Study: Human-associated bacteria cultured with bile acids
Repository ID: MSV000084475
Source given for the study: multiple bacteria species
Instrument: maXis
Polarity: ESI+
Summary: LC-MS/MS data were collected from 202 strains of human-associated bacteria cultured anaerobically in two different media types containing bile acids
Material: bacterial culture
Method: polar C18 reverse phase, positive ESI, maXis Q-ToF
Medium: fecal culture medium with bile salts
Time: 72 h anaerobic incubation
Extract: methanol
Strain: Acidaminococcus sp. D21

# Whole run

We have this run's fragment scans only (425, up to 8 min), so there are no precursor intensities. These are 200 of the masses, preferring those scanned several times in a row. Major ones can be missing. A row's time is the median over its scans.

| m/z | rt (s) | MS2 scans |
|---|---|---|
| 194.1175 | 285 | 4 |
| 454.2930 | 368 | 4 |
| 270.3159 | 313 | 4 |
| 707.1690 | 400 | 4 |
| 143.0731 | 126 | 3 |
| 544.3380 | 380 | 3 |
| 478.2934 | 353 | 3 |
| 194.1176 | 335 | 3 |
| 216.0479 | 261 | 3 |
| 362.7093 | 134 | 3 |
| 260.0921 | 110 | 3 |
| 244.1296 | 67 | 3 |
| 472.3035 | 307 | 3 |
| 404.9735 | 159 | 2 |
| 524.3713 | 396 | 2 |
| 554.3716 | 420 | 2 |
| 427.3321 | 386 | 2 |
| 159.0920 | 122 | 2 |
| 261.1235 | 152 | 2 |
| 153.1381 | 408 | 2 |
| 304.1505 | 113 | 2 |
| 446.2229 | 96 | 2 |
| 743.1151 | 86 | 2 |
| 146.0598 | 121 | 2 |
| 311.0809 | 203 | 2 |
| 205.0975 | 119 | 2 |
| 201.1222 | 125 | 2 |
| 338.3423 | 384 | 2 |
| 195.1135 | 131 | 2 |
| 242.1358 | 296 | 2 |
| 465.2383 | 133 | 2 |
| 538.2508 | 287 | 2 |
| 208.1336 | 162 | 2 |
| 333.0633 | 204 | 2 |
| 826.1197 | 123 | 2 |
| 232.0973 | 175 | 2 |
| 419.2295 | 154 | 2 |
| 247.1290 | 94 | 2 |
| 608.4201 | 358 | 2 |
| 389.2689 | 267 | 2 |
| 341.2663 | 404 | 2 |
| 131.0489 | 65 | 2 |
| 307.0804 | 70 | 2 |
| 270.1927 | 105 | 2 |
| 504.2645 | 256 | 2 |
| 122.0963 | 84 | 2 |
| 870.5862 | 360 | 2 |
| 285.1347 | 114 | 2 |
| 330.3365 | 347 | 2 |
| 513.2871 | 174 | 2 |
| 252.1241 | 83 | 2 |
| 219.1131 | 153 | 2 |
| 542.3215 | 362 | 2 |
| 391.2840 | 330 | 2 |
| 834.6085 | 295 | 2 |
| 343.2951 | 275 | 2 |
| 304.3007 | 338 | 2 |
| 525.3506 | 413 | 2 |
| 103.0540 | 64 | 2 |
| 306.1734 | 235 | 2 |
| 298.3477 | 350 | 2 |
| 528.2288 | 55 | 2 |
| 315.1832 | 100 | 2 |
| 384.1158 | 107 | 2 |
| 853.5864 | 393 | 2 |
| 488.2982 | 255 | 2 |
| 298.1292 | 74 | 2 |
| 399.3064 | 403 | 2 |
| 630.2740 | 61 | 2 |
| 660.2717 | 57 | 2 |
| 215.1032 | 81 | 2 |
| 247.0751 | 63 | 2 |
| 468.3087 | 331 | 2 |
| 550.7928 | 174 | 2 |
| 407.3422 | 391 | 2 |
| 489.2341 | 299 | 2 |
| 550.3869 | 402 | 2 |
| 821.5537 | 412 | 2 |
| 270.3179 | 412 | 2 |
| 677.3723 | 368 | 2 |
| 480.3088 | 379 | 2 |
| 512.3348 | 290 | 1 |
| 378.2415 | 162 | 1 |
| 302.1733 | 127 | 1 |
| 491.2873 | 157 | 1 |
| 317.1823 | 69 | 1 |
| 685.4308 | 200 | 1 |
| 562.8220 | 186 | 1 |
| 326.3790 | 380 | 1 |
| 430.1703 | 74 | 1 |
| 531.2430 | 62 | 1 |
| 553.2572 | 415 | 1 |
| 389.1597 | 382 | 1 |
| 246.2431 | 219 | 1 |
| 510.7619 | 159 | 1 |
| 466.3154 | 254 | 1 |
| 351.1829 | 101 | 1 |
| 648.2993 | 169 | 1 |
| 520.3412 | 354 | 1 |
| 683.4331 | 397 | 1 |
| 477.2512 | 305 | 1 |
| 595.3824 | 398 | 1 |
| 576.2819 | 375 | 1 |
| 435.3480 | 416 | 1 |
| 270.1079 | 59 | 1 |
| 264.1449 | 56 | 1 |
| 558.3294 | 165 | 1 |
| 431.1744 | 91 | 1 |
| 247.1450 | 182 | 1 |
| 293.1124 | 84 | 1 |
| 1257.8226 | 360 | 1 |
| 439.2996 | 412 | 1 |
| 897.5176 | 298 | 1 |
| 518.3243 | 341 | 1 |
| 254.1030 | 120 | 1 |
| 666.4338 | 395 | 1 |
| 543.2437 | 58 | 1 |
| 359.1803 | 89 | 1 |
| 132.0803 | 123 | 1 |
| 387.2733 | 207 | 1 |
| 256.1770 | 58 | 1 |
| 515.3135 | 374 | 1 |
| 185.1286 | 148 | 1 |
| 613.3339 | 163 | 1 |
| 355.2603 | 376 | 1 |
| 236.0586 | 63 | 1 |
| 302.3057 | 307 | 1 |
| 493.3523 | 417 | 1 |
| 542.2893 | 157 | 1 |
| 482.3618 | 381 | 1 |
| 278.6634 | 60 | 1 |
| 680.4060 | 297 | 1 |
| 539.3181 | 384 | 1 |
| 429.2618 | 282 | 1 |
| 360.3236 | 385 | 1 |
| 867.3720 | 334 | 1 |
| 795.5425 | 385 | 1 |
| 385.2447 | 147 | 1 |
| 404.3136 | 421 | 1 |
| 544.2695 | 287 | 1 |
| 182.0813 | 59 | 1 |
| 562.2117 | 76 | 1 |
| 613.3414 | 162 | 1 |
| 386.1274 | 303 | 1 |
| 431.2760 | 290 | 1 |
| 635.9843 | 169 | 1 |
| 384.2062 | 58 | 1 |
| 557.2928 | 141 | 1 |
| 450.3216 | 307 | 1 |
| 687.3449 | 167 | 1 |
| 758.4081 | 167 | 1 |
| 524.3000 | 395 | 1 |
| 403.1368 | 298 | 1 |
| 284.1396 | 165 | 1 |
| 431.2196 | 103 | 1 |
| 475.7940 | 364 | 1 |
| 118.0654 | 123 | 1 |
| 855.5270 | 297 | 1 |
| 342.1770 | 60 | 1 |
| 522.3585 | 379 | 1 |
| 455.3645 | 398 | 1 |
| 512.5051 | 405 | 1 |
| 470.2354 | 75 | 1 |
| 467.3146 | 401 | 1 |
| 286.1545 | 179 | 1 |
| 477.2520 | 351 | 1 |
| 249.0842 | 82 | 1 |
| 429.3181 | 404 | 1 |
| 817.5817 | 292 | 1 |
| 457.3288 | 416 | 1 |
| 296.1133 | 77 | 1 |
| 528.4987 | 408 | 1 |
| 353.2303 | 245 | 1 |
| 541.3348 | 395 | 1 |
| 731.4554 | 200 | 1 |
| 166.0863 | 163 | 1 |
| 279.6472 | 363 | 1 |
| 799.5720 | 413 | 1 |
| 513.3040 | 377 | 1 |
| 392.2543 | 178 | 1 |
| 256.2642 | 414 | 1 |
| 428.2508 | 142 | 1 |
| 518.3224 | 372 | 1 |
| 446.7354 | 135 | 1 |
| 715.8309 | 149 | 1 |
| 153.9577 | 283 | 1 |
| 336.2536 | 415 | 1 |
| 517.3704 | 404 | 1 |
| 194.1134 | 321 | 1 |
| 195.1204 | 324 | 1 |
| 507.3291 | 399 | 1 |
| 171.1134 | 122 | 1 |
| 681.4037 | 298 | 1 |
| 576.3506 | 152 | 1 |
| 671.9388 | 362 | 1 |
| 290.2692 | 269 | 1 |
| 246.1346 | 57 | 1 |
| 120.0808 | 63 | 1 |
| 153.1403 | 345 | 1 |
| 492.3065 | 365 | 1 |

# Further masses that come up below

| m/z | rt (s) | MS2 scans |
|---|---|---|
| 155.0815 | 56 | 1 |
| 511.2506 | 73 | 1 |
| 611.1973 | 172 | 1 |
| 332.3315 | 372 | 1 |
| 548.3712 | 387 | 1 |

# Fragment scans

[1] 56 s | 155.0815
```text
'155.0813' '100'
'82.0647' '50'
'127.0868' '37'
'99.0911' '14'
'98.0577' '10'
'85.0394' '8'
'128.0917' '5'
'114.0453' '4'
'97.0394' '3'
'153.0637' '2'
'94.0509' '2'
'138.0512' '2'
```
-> Likely Cyclo-prolylglycine, O=C1NCC(=O)N2CCCC12 or a close isomer (C7H10N2O2, [M+H]+).
Assigned peaks:
- m/z 155.0813 C7H11N2O2+ (precursor)
- m/z 127.0868 C6H11N2O+ (loss of CO)
- m/z 99.0911 C5H11N2+ (loss of C2O2)
- m/z 97.0394 C4H5N2O+ (loss of C3H6O)
- m/z 85.0394 C3H5N2O+ (loss of C4H6O)
- m/z 82.0647 C5H8N+ (loss of C2H3NO2)

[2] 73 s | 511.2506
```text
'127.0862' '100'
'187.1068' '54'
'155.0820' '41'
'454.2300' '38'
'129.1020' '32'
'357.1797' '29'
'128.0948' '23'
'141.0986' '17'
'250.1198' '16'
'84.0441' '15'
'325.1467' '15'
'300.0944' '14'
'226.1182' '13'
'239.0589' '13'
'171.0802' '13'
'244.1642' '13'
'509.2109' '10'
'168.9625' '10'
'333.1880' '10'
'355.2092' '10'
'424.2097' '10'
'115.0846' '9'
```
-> Tentatively CC(NC(=O)C1CCCN1C(=O)CNC(=O)C1CC(O)CN1C(=O)C1CCCN1C(=O)CN)C(=O)O or a related isomer (C22H34N6O8, [M+H]+). Class: Polypeptides. A better scan would help confirm this.
Chance of each structure for C22H34N6O8 [M+H]+:
- CC(NC(=O)C1CCCN1C(=O)CNC(=O)C1CC(O)CN1C(=O)C1CCCN1C(=O)CN)C(=O)O (0.36)
- something else (0.64)
Assigned peaks:
- m/z 454.2300 C20H32N5O7+ (loss of C2H3NO)
- m/z 424.2097 C20H30N3O7+ (loss of C2H5N3O)
- m/z 357.1797 C20H25N2O4+ (loss of C2H10N4O4)
- m/z 333.1880 C12H25N6O5+ (loss of C10H10O3)
- m/z 325.1467 C9H21N6O7+ (loss of C13H14O)
- m/z 300.0944 C10H14N5O6+
- m/z 226.1182 C10H16N3O3+
- m/z 187.1068 C8H15N2O3+
- m/z 171.0802 C12H11O+
- m/z 155.0820 C7H11N2O2+
- m/z 129.1020 C6H13N2O+
- m/z 127.0862 C6H11N2O+
- m/z 84.0441 C4H6NO+

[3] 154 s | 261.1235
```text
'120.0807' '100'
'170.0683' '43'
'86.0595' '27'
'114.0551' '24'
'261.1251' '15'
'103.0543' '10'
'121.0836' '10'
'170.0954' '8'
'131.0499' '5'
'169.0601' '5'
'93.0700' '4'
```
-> [M+H]+ of C14H16N2O3. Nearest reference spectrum cyclo(Phe-4-Hyp), O=C1NC(Cc2ccccc2)C(=O)N2CC(O)CC12; the fit is partial, so an isomer is as likely.
Assigned peaks:
- m/z 261.1251 C14H17N2O3+ (precursor)
- m/z 170.0683 C7H10N2O3+•
- m/z 131.0499 C9H7O+ (loss of C5H10N2O2)
- m/z 120.0807 C8H10N+ (loss of C6H7NO3)
- m/z 114.0551 C5H8NO2+ (loss of C9H9NO)
- m/z 103.0543 C8H7+ (loss of C6H10N2O3)

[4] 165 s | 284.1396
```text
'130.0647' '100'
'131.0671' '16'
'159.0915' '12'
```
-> Tentatively cyclo(L-Trp-L-Pro), O=C1NC(Cc2c[nH]c3ccccc23)C(=O)N2CCCC12 or a related isomer (C16H17N3O2, [M+H]+). A better scan would help confirm this.
Chance of each structure for C16H17N3O2 [M+H]+:
- cyclo(L-Trp-L-Pro), O=C1NC(Cc2c[nH]c3ccccc23)C(=O)N2CCCC12 (0.32)
- something else (0.68)
Assigned peaks:
- m/z 159.0915 C10H11N2+ (loss of C6H7NO2)
- m/z 130.0647 C9H8N+ (loss of C7H10N2O2)

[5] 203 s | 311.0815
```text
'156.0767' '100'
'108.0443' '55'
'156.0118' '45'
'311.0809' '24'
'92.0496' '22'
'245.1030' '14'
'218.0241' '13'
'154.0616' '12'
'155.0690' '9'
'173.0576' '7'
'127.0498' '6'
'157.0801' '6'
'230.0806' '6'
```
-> Sulfadimethoxine, C12H14N4O4S, [M+H]+, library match (level 2). SMILES COc1cc(NS(=O)(=O)c2ccc(N)cc2)nc(OC)n1 The spectrum does not separate it from Sulfadoxine (COc1ncnc(NS(=O)(=O)c2ccc(N)cc2)c1OC).
Assigned peaks:
- m/z 311.0809 C12H15N4O4S+ (precursor)
- m/z 245.1030 C12H13N4O2+ (loss of H2O2S)
- m/z 218.0241 C9H6N4OS+•
- m/z 156.0767 C6H10N3O2+ (loss of C6H5NO2S)
- m/z 156.0118 C6H6NO2S+ (loss of C6H9N3O2)
- m/z 154.0616 C6H8N3O2+ (loss of C6H7NO2S)
- m/z 127.0498 C5H7N2O2+ (loss of C7H8N2O2S)
- m/z 108.0443 C6H6NO+
- m/z 92.0496 C6H6N+

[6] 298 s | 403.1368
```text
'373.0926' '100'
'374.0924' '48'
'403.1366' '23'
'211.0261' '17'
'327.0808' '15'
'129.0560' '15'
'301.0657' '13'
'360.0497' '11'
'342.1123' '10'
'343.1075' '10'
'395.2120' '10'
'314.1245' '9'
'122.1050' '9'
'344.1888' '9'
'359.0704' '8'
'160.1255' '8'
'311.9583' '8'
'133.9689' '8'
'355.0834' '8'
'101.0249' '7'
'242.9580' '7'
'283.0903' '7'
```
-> Tentatively Nobiletin, COc1ccc(-c2cc(=O)c3c(OC)c(OC)c(OC)c(OC)c3o2)cc1OC or a related isomer (C21H22O8, [M+H]+).

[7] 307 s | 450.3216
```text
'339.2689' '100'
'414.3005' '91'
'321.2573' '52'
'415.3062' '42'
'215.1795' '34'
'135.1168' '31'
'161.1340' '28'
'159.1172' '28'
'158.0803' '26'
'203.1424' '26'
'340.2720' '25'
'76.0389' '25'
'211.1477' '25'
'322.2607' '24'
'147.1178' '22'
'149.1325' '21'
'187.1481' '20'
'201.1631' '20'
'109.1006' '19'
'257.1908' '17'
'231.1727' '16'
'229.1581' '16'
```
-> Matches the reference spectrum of glycodeoxycholic acid. Formula C26H43NO5, ion [M+H]+, structure CC(CCC(=O)NCC(=O)O)C1CCC2C3CCC4CC(O)CCC4(C)C3CC(O)C12C. Belongs to Lipids and lipid-like molecules / Steroids and steroid derivatives.
Assigned peaks:
- m/z 414.3005 C26H40NO3+ (loss of 2 H2O)
- m/z 339.2689 C24H35O+
- m/z 321.2573 C24H33+
- m/z 257.1908 C18H25O+ (loss of C8H19NO4)
- m/z 231.1727 C16H23O+
- m/z 229.1581 C16H21O+
- m/z 215.1795 C16H23+
- m/z 211.1477 C16H19+
- m/z 203.1424 C14H19O+
- m/z 201.1631 C15H21+
- m/z 187.1481 C14H19+
- m/z 159.1172 C12H15+
- m/z 158.0803 C7H12NO3+ (piece *C(C)CCC(=O)NCC(=O)O)
- m/z 149.1325 C11H17+
- m/z 135.1168 C10H15+
- m/z 109.1006 C8H13+

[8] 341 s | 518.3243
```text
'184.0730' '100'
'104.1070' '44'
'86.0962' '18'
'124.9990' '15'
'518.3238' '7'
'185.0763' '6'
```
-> Lipid: LPC 18:3 (C26H48NO7P, [M+H]+).
Assigned peaks:
- m/z 518.3238 C26H49NO7P+ (precursor)
- m/z 184.0730 C5H15NO4P+
- m/z 124.9990 C2H6O4P+
- m/z 104.1070 C5H14NO+
- m/z 86.0962 C5H12N+

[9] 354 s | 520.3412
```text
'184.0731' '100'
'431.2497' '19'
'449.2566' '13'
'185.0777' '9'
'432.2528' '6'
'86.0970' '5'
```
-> A weak lead: LPC 18:2, C26H50NO7P, [M+H]+.
Assigned peaks:
- m/z 184.0731 C5H15NO4P+
- m/z 86.0970 C5H12N+

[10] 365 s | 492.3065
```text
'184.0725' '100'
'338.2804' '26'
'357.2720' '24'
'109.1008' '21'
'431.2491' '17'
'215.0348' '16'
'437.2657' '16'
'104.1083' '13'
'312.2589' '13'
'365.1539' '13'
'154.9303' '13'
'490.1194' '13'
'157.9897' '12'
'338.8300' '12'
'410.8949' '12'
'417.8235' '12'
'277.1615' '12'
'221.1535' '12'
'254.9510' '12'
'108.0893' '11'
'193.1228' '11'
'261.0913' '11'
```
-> LPC 16:2, C24H46NO7P, [M+H]+; lysophosphatidylcholine by its class-specific fragments.
Assigned peaks:
- m/z 437.2657 C21H42O7P+ (loss of C3H5N)
- m/z 338.2804 C17H41NO3P+ (loss of C7H6O4)
- m/z 221.1535 C14H21O2+
- m/z 193.1228 C12H17O2+
- m/z 184.0725 C5H15NO4P+
- m/z 109.1008 C8H13+

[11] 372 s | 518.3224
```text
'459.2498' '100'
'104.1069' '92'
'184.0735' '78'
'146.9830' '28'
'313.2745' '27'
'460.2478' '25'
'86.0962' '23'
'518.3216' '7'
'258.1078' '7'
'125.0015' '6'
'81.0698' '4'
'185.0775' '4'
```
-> Level 3: C24H50NO7P | [M+Na]+ | LPC 16:0 or isomer. (lysophosphatidylcholine).
Assigned peaks:
- m/z 518.3216 C24H50NNaO7P+ (precursor)
- m/z 459.2498 C21H41NaO7P+ (loss of C3H9N)
- m/z 313.2745 C19H37O3+
- m/z 104.1069 C5H14NO+
- m/z 86.0962 C5H12N+
- m/z 81.0698 C6H9+

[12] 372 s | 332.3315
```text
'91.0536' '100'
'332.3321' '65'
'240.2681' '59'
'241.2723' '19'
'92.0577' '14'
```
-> Tentatively Benzyl-dimethyl-tetradecylammonium, CCCCCCCCCCCCCC[N+](C)(C)Cc1ccccc1 or a related isomer (C23H42N, [M]+). Class: Benzene and substituted derivatives. A better scan would help confirm this.
Assigned peaks:
- m/z 332.3321 C23H42N+ (precursor)
- m/z 240.2681 C16H34N+ (loss of C7H8)
- m/z 91.0536 C7H7+

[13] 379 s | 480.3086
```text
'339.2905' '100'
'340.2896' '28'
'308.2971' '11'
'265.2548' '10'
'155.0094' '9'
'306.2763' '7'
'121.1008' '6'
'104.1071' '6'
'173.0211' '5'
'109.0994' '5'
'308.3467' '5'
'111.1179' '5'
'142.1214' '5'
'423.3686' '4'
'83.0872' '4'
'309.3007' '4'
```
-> [M+H]+ of LPE 18:1, C23H46NO7P (rule-based lipid annotation).
Assigned peaks:
- m/z 339.2905 C21H39O3+ (loss of C2H8NO4P)
- m/z 173.0211 C3H10O6P+
- m/z 155.0094 C3H8O5P+
- m/z 121.1008 C9H13+

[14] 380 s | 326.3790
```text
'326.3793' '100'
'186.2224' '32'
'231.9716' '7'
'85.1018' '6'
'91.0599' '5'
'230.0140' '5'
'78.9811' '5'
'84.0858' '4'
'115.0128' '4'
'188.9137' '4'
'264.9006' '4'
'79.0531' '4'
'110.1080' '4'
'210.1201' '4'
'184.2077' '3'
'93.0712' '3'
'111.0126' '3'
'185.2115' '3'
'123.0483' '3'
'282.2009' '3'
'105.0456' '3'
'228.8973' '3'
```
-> Tentatively Didecyl-dimethylammonium, CCCCCCCCCC[N+](C)(C)CCCCCCCCCC or a related isomer (C22H48N, [M]+).

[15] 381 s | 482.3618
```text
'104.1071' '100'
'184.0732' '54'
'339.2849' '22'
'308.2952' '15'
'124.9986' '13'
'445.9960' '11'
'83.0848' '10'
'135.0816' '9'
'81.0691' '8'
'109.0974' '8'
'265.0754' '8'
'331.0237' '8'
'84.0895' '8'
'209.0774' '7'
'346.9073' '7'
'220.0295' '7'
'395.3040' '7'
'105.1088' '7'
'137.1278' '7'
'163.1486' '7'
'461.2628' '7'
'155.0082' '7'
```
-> Likely the lipid LPC O-16:0 (C24H52NO6P, [M+H]+). A better scan would help confirm this.
Assigned peaks:
- m/z 184.0732 C5H15NO4P+
- m/z 163.1486 C12H19+
- m/z 104.1071 C5H14NO+
- m/z 83.0848 C6H11+
- m/z 81.0691 C6H9+

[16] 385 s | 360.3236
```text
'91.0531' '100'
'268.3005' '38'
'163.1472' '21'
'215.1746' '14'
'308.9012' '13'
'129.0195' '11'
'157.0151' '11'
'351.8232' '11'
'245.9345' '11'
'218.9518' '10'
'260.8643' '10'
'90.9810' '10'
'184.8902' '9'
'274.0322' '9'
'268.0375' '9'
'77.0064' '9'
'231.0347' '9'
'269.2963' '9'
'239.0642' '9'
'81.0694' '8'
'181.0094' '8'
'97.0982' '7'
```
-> Likely the lipid FA 22:1 amide (C22H43NO, [M+Na]+). Another ion of the same compound would help confirm this.
Assigned peaks:
- m/z 268.3005 C18H38N+ (loss of C4H5NaO)
- m/z 163.1472 C12H19+
- m/z 91.0531 C7H7+
- m/z 81.0694 C6H9+

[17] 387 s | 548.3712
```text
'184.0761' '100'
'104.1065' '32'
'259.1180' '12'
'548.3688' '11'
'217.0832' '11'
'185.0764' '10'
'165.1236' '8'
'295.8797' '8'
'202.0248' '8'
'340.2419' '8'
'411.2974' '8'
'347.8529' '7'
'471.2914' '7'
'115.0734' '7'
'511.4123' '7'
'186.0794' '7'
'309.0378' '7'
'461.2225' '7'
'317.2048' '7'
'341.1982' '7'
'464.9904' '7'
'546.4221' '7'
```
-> Likely the lipid LPC 20:2 (C28H54NO7P, [M+H]+).
Assigned peaks:
- m/z 548.3688 C28H55NO7P+ (precursor)
- m/z 217.0832 C6H18O6P+
- m/z 184.0761 C12H10NO+
- m/z 104.1065 C5H14NO+

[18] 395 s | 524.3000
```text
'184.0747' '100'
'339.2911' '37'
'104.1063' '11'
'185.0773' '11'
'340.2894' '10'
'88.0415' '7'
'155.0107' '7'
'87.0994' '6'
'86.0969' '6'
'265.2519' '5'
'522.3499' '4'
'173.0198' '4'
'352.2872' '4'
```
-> A weak lead: LPS 18:1, C24H46NO9P, [M+H]+.
Assigned peaks:
- m/z 265.2519 C18H33O+
- m/z 184.0747 C12H10NO+
- m/z 173.0198 C3H10O6P+
- m/z 155.0107 C3H8O5P+
- m/z 104.1063 C5H14NO+
- m/z 86.0969 C5H12N+

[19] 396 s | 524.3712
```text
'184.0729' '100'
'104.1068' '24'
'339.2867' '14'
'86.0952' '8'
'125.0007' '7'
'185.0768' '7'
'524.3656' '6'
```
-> Fragments are those of a lysophosphatidylcholine. Mass fits LPC 18:0, C26H54NO7P, as [M+H]+.
Assigned peaks:
- m/z 524.3656 C26H55NO7P+ (precursor)
- m/z 184.0729 C5H15NO4P+
- m/z 104.1068 C5H14NO+

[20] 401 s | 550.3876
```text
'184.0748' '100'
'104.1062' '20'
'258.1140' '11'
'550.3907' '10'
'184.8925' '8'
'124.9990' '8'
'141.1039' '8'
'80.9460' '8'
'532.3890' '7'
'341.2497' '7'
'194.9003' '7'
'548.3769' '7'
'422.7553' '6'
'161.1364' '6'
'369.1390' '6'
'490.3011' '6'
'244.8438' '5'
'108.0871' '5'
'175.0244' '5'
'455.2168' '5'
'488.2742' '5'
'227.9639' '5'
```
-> [M+H]+ of LPC 20:1, C28H56NO7P (rule-based lipid annotation).
Assigned peaks:
- m/z 550.3907 C28H57NO7P+ (precursor)
- m/z 184.0748 C12H10NO+
- m/z 124.9990 C2H6O4P+
- m/z 104.1062 C5H14NO+

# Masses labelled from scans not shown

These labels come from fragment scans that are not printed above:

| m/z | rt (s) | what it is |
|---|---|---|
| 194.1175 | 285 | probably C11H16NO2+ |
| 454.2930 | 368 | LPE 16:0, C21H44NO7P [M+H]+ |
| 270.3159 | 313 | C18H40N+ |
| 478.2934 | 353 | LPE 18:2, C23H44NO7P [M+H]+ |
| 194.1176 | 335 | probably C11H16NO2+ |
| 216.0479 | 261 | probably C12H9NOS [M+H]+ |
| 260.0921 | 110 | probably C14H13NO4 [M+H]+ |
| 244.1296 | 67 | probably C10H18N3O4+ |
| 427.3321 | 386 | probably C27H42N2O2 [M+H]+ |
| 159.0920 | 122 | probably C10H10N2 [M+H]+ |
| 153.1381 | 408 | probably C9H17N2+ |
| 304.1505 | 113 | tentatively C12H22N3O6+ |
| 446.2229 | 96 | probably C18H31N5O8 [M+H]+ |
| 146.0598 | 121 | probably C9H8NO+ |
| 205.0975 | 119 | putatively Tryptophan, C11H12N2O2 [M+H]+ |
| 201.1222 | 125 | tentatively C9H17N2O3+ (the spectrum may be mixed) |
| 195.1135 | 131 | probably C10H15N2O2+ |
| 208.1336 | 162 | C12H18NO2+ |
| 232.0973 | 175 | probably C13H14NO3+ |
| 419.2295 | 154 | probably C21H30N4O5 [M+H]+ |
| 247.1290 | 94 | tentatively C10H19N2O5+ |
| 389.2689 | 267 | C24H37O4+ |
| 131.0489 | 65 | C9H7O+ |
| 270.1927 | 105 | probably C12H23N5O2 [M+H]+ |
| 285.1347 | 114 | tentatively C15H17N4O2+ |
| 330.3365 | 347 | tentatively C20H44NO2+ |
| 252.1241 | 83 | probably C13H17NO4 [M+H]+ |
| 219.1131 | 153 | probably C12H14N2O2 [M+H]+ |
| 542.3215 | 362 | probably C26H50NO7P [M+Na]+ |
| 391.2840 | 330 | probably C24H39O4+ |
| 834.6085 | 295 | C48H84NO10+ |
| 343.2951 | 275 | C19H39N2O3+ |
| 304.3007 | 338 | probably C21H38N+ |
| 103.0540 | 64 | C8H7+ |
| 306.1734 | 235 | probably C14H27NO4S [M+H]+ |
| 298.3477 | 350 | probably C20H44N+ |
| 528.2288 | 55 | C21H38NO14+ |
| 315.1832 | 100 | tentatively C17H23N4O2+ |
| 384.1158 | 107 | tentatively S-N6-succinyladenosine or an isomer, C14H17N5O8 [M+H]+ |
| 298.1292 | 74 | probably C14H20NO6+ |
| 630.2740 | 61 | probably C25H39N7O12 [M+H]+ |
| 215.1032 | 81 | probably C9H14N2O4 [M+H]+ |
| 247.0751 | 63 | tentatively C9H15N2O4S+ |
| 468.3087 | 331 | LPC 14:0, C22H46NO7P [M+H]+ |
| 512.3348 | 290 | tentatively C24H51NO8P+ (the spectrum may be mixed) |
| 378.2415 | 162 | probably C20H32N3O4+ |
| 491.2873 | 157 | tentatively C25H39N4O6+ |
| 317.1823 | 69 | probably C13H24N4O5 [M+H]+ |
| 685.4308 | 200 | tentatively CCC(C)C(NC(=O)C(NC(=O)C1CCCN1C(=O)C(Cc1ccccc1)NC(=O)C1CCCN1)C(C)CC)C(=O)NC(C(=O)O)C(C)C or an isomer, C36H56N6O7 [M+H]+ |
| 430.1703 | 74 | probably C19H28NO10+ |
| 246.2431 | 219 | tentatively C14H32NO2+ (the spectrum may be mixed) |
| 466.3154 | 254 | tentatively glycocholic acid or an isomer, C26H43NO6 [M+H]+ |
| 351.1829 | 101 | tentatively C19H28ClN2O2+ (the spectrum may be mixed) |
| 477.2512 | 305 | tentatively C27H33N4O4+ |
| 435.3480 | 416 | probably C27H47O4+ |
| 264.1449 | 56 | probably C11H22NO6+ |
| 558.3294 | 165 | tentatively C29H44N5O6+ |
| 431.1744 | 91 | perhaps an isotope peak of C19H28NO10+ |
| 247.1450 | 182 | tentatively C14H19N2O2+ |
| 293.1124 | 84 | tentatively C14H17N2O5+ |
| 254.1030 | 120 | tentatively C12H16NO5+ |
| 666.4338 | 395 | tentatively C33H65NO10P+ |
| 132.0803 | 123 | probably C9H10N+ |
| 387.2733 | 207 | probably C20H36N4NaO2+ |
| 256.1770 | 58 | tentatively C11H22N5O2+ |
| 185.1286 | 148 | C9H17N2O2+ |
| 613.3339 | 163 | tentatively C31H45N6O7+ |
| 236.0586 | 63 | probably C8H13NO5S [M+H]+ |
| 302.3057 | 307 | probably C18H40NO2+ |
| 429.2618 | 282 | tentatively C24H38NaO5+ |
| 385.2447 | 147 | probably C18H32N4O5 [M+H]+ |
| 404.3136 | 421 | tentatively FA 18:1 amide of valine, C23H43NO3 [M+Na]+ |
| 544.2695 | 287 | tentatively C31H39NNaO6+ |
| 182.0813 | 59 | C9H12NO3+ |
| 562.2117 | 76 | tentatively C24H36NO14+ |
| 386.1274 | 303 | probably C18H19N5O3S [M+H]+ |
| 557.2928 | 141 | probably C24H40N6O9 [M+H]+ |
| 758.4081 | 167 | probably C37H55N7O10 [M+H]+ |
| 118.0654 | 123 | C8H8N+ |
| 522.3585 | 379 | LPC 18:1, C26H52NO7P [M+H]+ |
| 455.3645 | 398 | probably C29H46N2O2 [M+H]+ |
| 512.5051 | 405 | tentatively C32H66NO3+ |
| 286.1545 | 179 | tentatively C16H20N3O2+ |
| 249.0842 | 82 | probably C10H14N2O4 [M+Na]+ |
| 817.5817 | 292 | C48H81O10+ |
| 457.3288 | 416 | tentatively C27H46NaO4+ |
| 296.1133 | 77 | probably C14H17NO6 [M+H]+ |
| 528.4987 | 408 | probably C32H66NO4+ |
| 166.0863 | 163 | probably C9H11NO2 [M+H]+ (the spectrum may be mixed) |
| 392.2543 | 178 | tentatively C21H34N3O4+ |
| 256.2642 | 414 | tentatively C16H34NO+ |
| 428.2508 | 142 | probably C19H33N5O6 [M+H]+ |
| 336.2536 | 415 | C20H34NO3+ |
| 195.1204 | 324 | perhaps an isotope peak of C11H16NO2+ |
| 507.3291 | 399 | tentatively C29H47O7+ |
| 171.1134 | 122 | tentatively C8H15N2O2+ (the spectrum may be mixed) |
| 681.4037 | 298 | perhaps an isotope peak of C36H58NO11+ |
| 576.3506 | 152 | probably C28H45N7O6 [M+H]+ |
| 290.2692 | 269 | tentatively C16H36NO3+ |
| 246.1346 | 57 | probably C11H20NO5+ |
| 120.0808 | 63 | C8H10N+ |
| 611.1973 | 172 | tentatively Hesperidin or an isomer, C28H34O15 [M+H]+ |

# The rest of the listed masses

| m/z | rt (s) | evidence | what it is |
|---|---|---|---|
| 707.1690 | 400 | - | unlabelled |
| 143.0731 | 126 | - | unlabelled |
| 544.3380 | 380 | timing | probably [M+Na]+ of the molecule that gives 522.3585 (LPC 18:1) |
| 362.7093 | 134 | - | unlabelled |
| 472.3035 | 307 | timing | probably [M+Na]+ of the molecule that gives 450.3216 (putatively glycodeoxycholic acid) |
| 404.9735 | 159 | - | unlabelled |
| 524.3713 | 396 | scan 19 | LPC 18:0, C26H54NO7P [M+H]+ |
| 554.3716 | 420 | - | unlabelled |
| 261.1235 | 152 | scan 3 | tentatively cyclo(Phe-4-Hyp) or an isomer, C14H16N2O3 [M+H]+ |
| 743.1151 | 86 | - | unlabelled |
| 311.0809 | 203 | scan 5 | putatively Sulfadimethoxine or an isomer, C12H14N4O4S [M+H]+, often an added standard |
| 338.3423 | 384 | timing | probably [M+H]+ of the molecule that gives 360.3236 (likely FA 22:1 amide), usually a lab contaminant |
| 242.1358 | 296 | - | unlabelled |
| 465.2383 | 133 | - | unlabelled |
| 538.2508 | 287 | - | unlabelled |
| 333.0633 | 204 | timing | probably [M+Na]+ of the molecule that gives 311.0809 (putatively Sulfadimethoxine or an isomer), often an added standard |
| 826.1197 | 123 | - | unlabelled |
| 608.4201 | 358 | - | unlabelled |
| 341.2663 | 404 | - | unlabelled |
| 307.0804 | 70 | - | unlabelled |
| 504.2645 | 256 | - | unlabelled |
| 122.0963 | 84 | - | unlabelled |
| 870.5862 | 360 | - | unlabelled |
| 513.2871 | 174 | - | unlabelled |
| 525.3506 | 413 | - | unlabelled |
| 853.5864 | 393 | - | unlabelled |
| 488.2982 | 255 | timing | probably [M+Na]+ of the molecule that gives 466.3154 (tentatively glycocholic acid or an isomer) |
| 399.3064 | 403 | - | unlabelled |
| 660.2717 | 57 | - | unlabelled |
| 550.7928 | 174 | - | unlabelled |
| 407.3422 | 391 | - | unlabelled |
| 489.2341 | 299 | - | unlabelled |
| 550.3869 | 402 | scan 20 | LPC 20:1, C28H56NO7P [M+H]+ |
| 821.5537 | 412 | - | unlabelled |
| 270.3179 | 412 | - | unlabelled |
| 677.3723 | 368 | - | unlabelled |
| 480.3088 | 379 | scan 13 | LPE 18:1, C23H46NO7P [M+H]+ |
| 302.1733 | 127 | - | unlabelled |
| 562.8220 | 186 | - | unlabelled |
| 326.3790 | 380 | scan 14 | tentatively Didecyl-dimethylammonium or an isomer, C22H48N [M]+, usually a lab contaminant |
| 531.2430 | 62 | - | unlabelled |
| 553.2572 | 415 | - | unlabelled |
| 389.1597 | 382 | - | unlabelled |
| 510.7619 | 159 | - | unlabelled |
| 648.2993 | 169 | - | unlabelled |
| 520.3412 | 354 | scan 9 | tentatively LPC 18:2, C26H50NO7P [M+H]+ |
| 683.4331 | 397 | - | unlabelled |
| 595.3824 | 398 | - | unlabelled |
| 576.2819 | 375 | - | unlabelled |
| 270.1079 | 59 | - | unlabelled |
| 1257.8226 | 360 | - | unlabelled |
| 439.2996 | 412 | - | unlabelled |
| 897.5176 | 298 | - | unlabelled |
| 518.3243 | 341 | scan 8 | LPC 18:3, C26H48NO7P [M+H]+ |
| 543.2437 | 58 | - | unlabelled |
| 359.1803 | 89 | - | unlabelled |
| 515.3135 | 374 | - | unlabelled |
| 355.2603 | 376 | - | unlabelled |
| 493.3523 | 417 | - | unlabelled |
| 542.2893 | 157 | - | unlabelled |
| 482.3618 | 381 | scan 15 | likely LPC O-16:0, C24H52NO6P [M+H]+ |
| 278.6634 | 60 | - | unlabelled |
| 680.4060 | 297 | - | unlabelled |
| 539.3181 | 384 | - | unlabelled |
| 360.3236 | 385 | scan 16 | likely FA 22:1 amide, C22H43NO [M+Na]+, usually a lab contaminant |
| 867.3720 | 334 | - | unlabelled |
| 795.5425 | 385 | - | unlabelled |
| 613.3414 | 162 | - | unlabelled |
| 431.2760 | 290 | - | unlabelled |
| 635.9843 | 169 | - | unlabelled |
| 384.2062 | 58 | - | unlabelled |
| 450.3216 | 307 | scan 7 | putatively glycodeoxycholic acid, C26H43NO5 [M+H]+ |
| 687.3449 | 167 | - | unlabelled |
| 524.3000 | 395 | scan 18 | tentatively LPS 18:1, C24H46NO9P [M+H]+ |
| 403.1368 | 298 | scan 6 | tentatively Nobiletin or an isomer, C21H22O8 [M+H]+ |
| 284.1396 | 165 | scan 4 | tentatively cyclo(L-Trp-L-Pro) or an isomer, C16H17N3O2 [M+H]+ |
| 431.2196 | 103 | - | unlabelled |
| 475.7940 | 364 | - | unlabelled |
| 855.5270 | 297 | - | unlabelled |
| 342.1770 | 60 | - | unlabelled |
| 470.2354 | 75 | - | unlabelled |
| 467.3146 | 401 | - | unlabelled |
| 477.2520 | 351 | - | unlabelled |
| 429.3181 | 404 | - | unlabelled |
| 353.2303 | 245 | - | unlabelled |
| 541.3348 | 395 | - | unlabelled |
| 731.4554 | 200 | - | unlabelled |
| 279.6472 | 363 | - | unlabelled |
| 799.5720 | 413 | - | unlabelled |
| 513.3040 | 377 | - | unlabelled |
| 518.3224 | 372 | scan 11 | tentatively LPC 16:0 or an isomer, C24H50NO7P [M+Na]+ |
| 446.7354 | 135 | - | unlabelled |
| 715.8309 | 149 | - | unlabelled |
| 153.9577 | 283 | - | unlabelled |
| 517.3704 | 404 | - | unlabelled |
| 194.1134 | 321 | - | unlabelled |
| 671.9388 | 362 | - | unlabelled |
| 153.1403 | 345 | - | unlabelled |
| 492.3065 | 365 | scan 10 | LPC 16:2, C24H46NO7P [M+H]+ |
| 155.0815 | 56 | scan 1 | likely Cyclo-prolylglycine or an isomer, C7H10N2O2 [M+H]+ |
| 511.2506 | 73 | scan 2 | tentatively CC(NC(=O)C1CCCN1C(=O)CNC(=O)C1CC(O)CN1C(=O)C1CCCN1C(=O)CN)C(=O)O or an isomer, C22H34N6O8 [M+H]+ |
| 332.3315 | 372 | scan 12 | tentatively Benzyl-dimethyl-tetradecylammonium or an isomer, C23H42N [M]+, usually a lab contaminant |
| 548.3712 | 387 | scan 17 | likely LPC 20:2, C28H54NO7P [M+H]+ |

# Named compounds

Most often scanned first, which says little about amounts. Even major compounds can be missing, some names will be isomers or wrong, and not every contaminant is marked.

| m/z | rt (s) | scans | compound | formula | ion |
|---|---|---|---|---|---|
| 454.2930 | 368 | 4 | LPE 16:0 | C21H44NO7P | [M+H]+ |
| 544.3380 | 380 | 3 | LPC 18:1 | C26H52NO7P | probably [M+Na]+ |
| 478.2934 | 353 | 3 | LPE 18:2 | C23H44NO7P | [M+H]+ |
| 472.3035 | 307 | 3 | putatively glycodeoxycholic acid | C26H43NO5 | probably [M+Na]+ |
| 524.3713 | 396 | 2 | LPC 18:0 | C26H54NO7P | [M+H]+ |
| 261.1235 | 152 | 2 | tentatively cyclo(Phe-4-Hyp) or an isomer | C14H16N2O3 | [M+H]+ |
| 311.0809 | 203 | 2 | putatively Sulfadimethoxine or an isomer, often an added standard | C12H14N4O4S | [M+H]+ |
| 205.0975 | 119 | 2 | putatively Tryptophan | C11H12N2O2 | [M+H]+ |
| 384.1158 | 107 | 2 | tentatively S-N6-succinyladenosine or an isomer | C14H17N5O8 | [M+H]+ |
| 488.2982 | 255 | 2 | tentatively glycocholic acid or an isomer | C26H43NO6 | probably [M+Na]+ |
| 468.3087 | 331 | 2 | LPC 14:0 | C22H46NO7P | [M+H]+ |
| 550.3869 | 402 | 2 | LPC 20:1 | C28H56NO7P | [M+H]+ |
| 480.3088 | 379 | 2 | LPE 18:1 | C23H46NO7P | [M+H]+ |
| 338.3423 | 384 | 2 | likely FA 22:1 amide, usually a lab contaminant | C22H43NO | probably [M+H]+ |
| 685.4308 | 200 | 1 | tentatively CCC(C)C(NC(=O)C(NC(=O)C1CCCN1C(=O)C(Cc1ccccc1)NC(=O)C1CCCN1)C(C)CC)C(=O)NC(C(=O)O)C(C)C or an isomer | C36H56N6O7 | [M+H]+ |
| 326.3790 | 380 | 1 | tentatively Didecyl-dimethylammonium or an isomer, usually a lab contaminant | C22H48N | [M]+ |
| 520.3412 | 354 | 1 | tentatively LPC 18:2 | C26H50NO7P | [M+H]+ |
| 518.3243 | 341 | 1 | LPC 18:3 | C26H48NO7P | [M+H]+ |
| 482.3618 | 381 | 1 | likely LPC O-16:0 | C24H52NO6P | [M+H]+ |
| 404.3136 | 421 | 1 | tentatively FA 18:1 amide of valine | C23H43NO3 | [M+Na]+ |
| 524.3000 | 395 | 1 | tentatively LPS 18:1 | C24H46NO9P | [M+H]+ |
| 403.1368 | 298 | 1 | tentatively Nobiletin or an isomer | C21H22O8 | [M+H]+ |
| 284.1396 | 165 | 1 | tentatively cyclo(L-Trp-L-Pro) or an isomer | C16H17N3O2 | [M+H]+ |
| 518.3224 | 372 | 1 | tentatively LPC 16:0 or an isomer | C24H50NO7P | [M+Na]+ |
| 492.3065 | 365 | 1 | LPC 16:2 | C24H46NO7P | [M+H]+ |
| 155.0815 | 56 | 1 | likely Cyclo-prolylglycine or an isomer | C7H10N2O2 | [M+H]+ |
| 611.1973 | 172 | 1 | tentatively Hesperidin or an isomer | C28H34O15 | [M+H]+ |
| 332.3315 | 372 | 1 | tentatively Benzyl-dimethyl-tetradecylammonium or an isomer, usually a lab contaminant | C23H42N | [M]+ |
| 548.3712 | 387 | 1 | likely LPC 20:2 | C28H54NO7P | [M+H]+ |
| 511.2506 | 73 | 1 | tentatively CC(NC(=O)C1CCCN1C(=O)CNC(=O)C1CC(O)CN1C(=O)C1CCCN1C(=O)CN)C(=O)O or an isomer | C22H34N6O8 | [M+H]+ |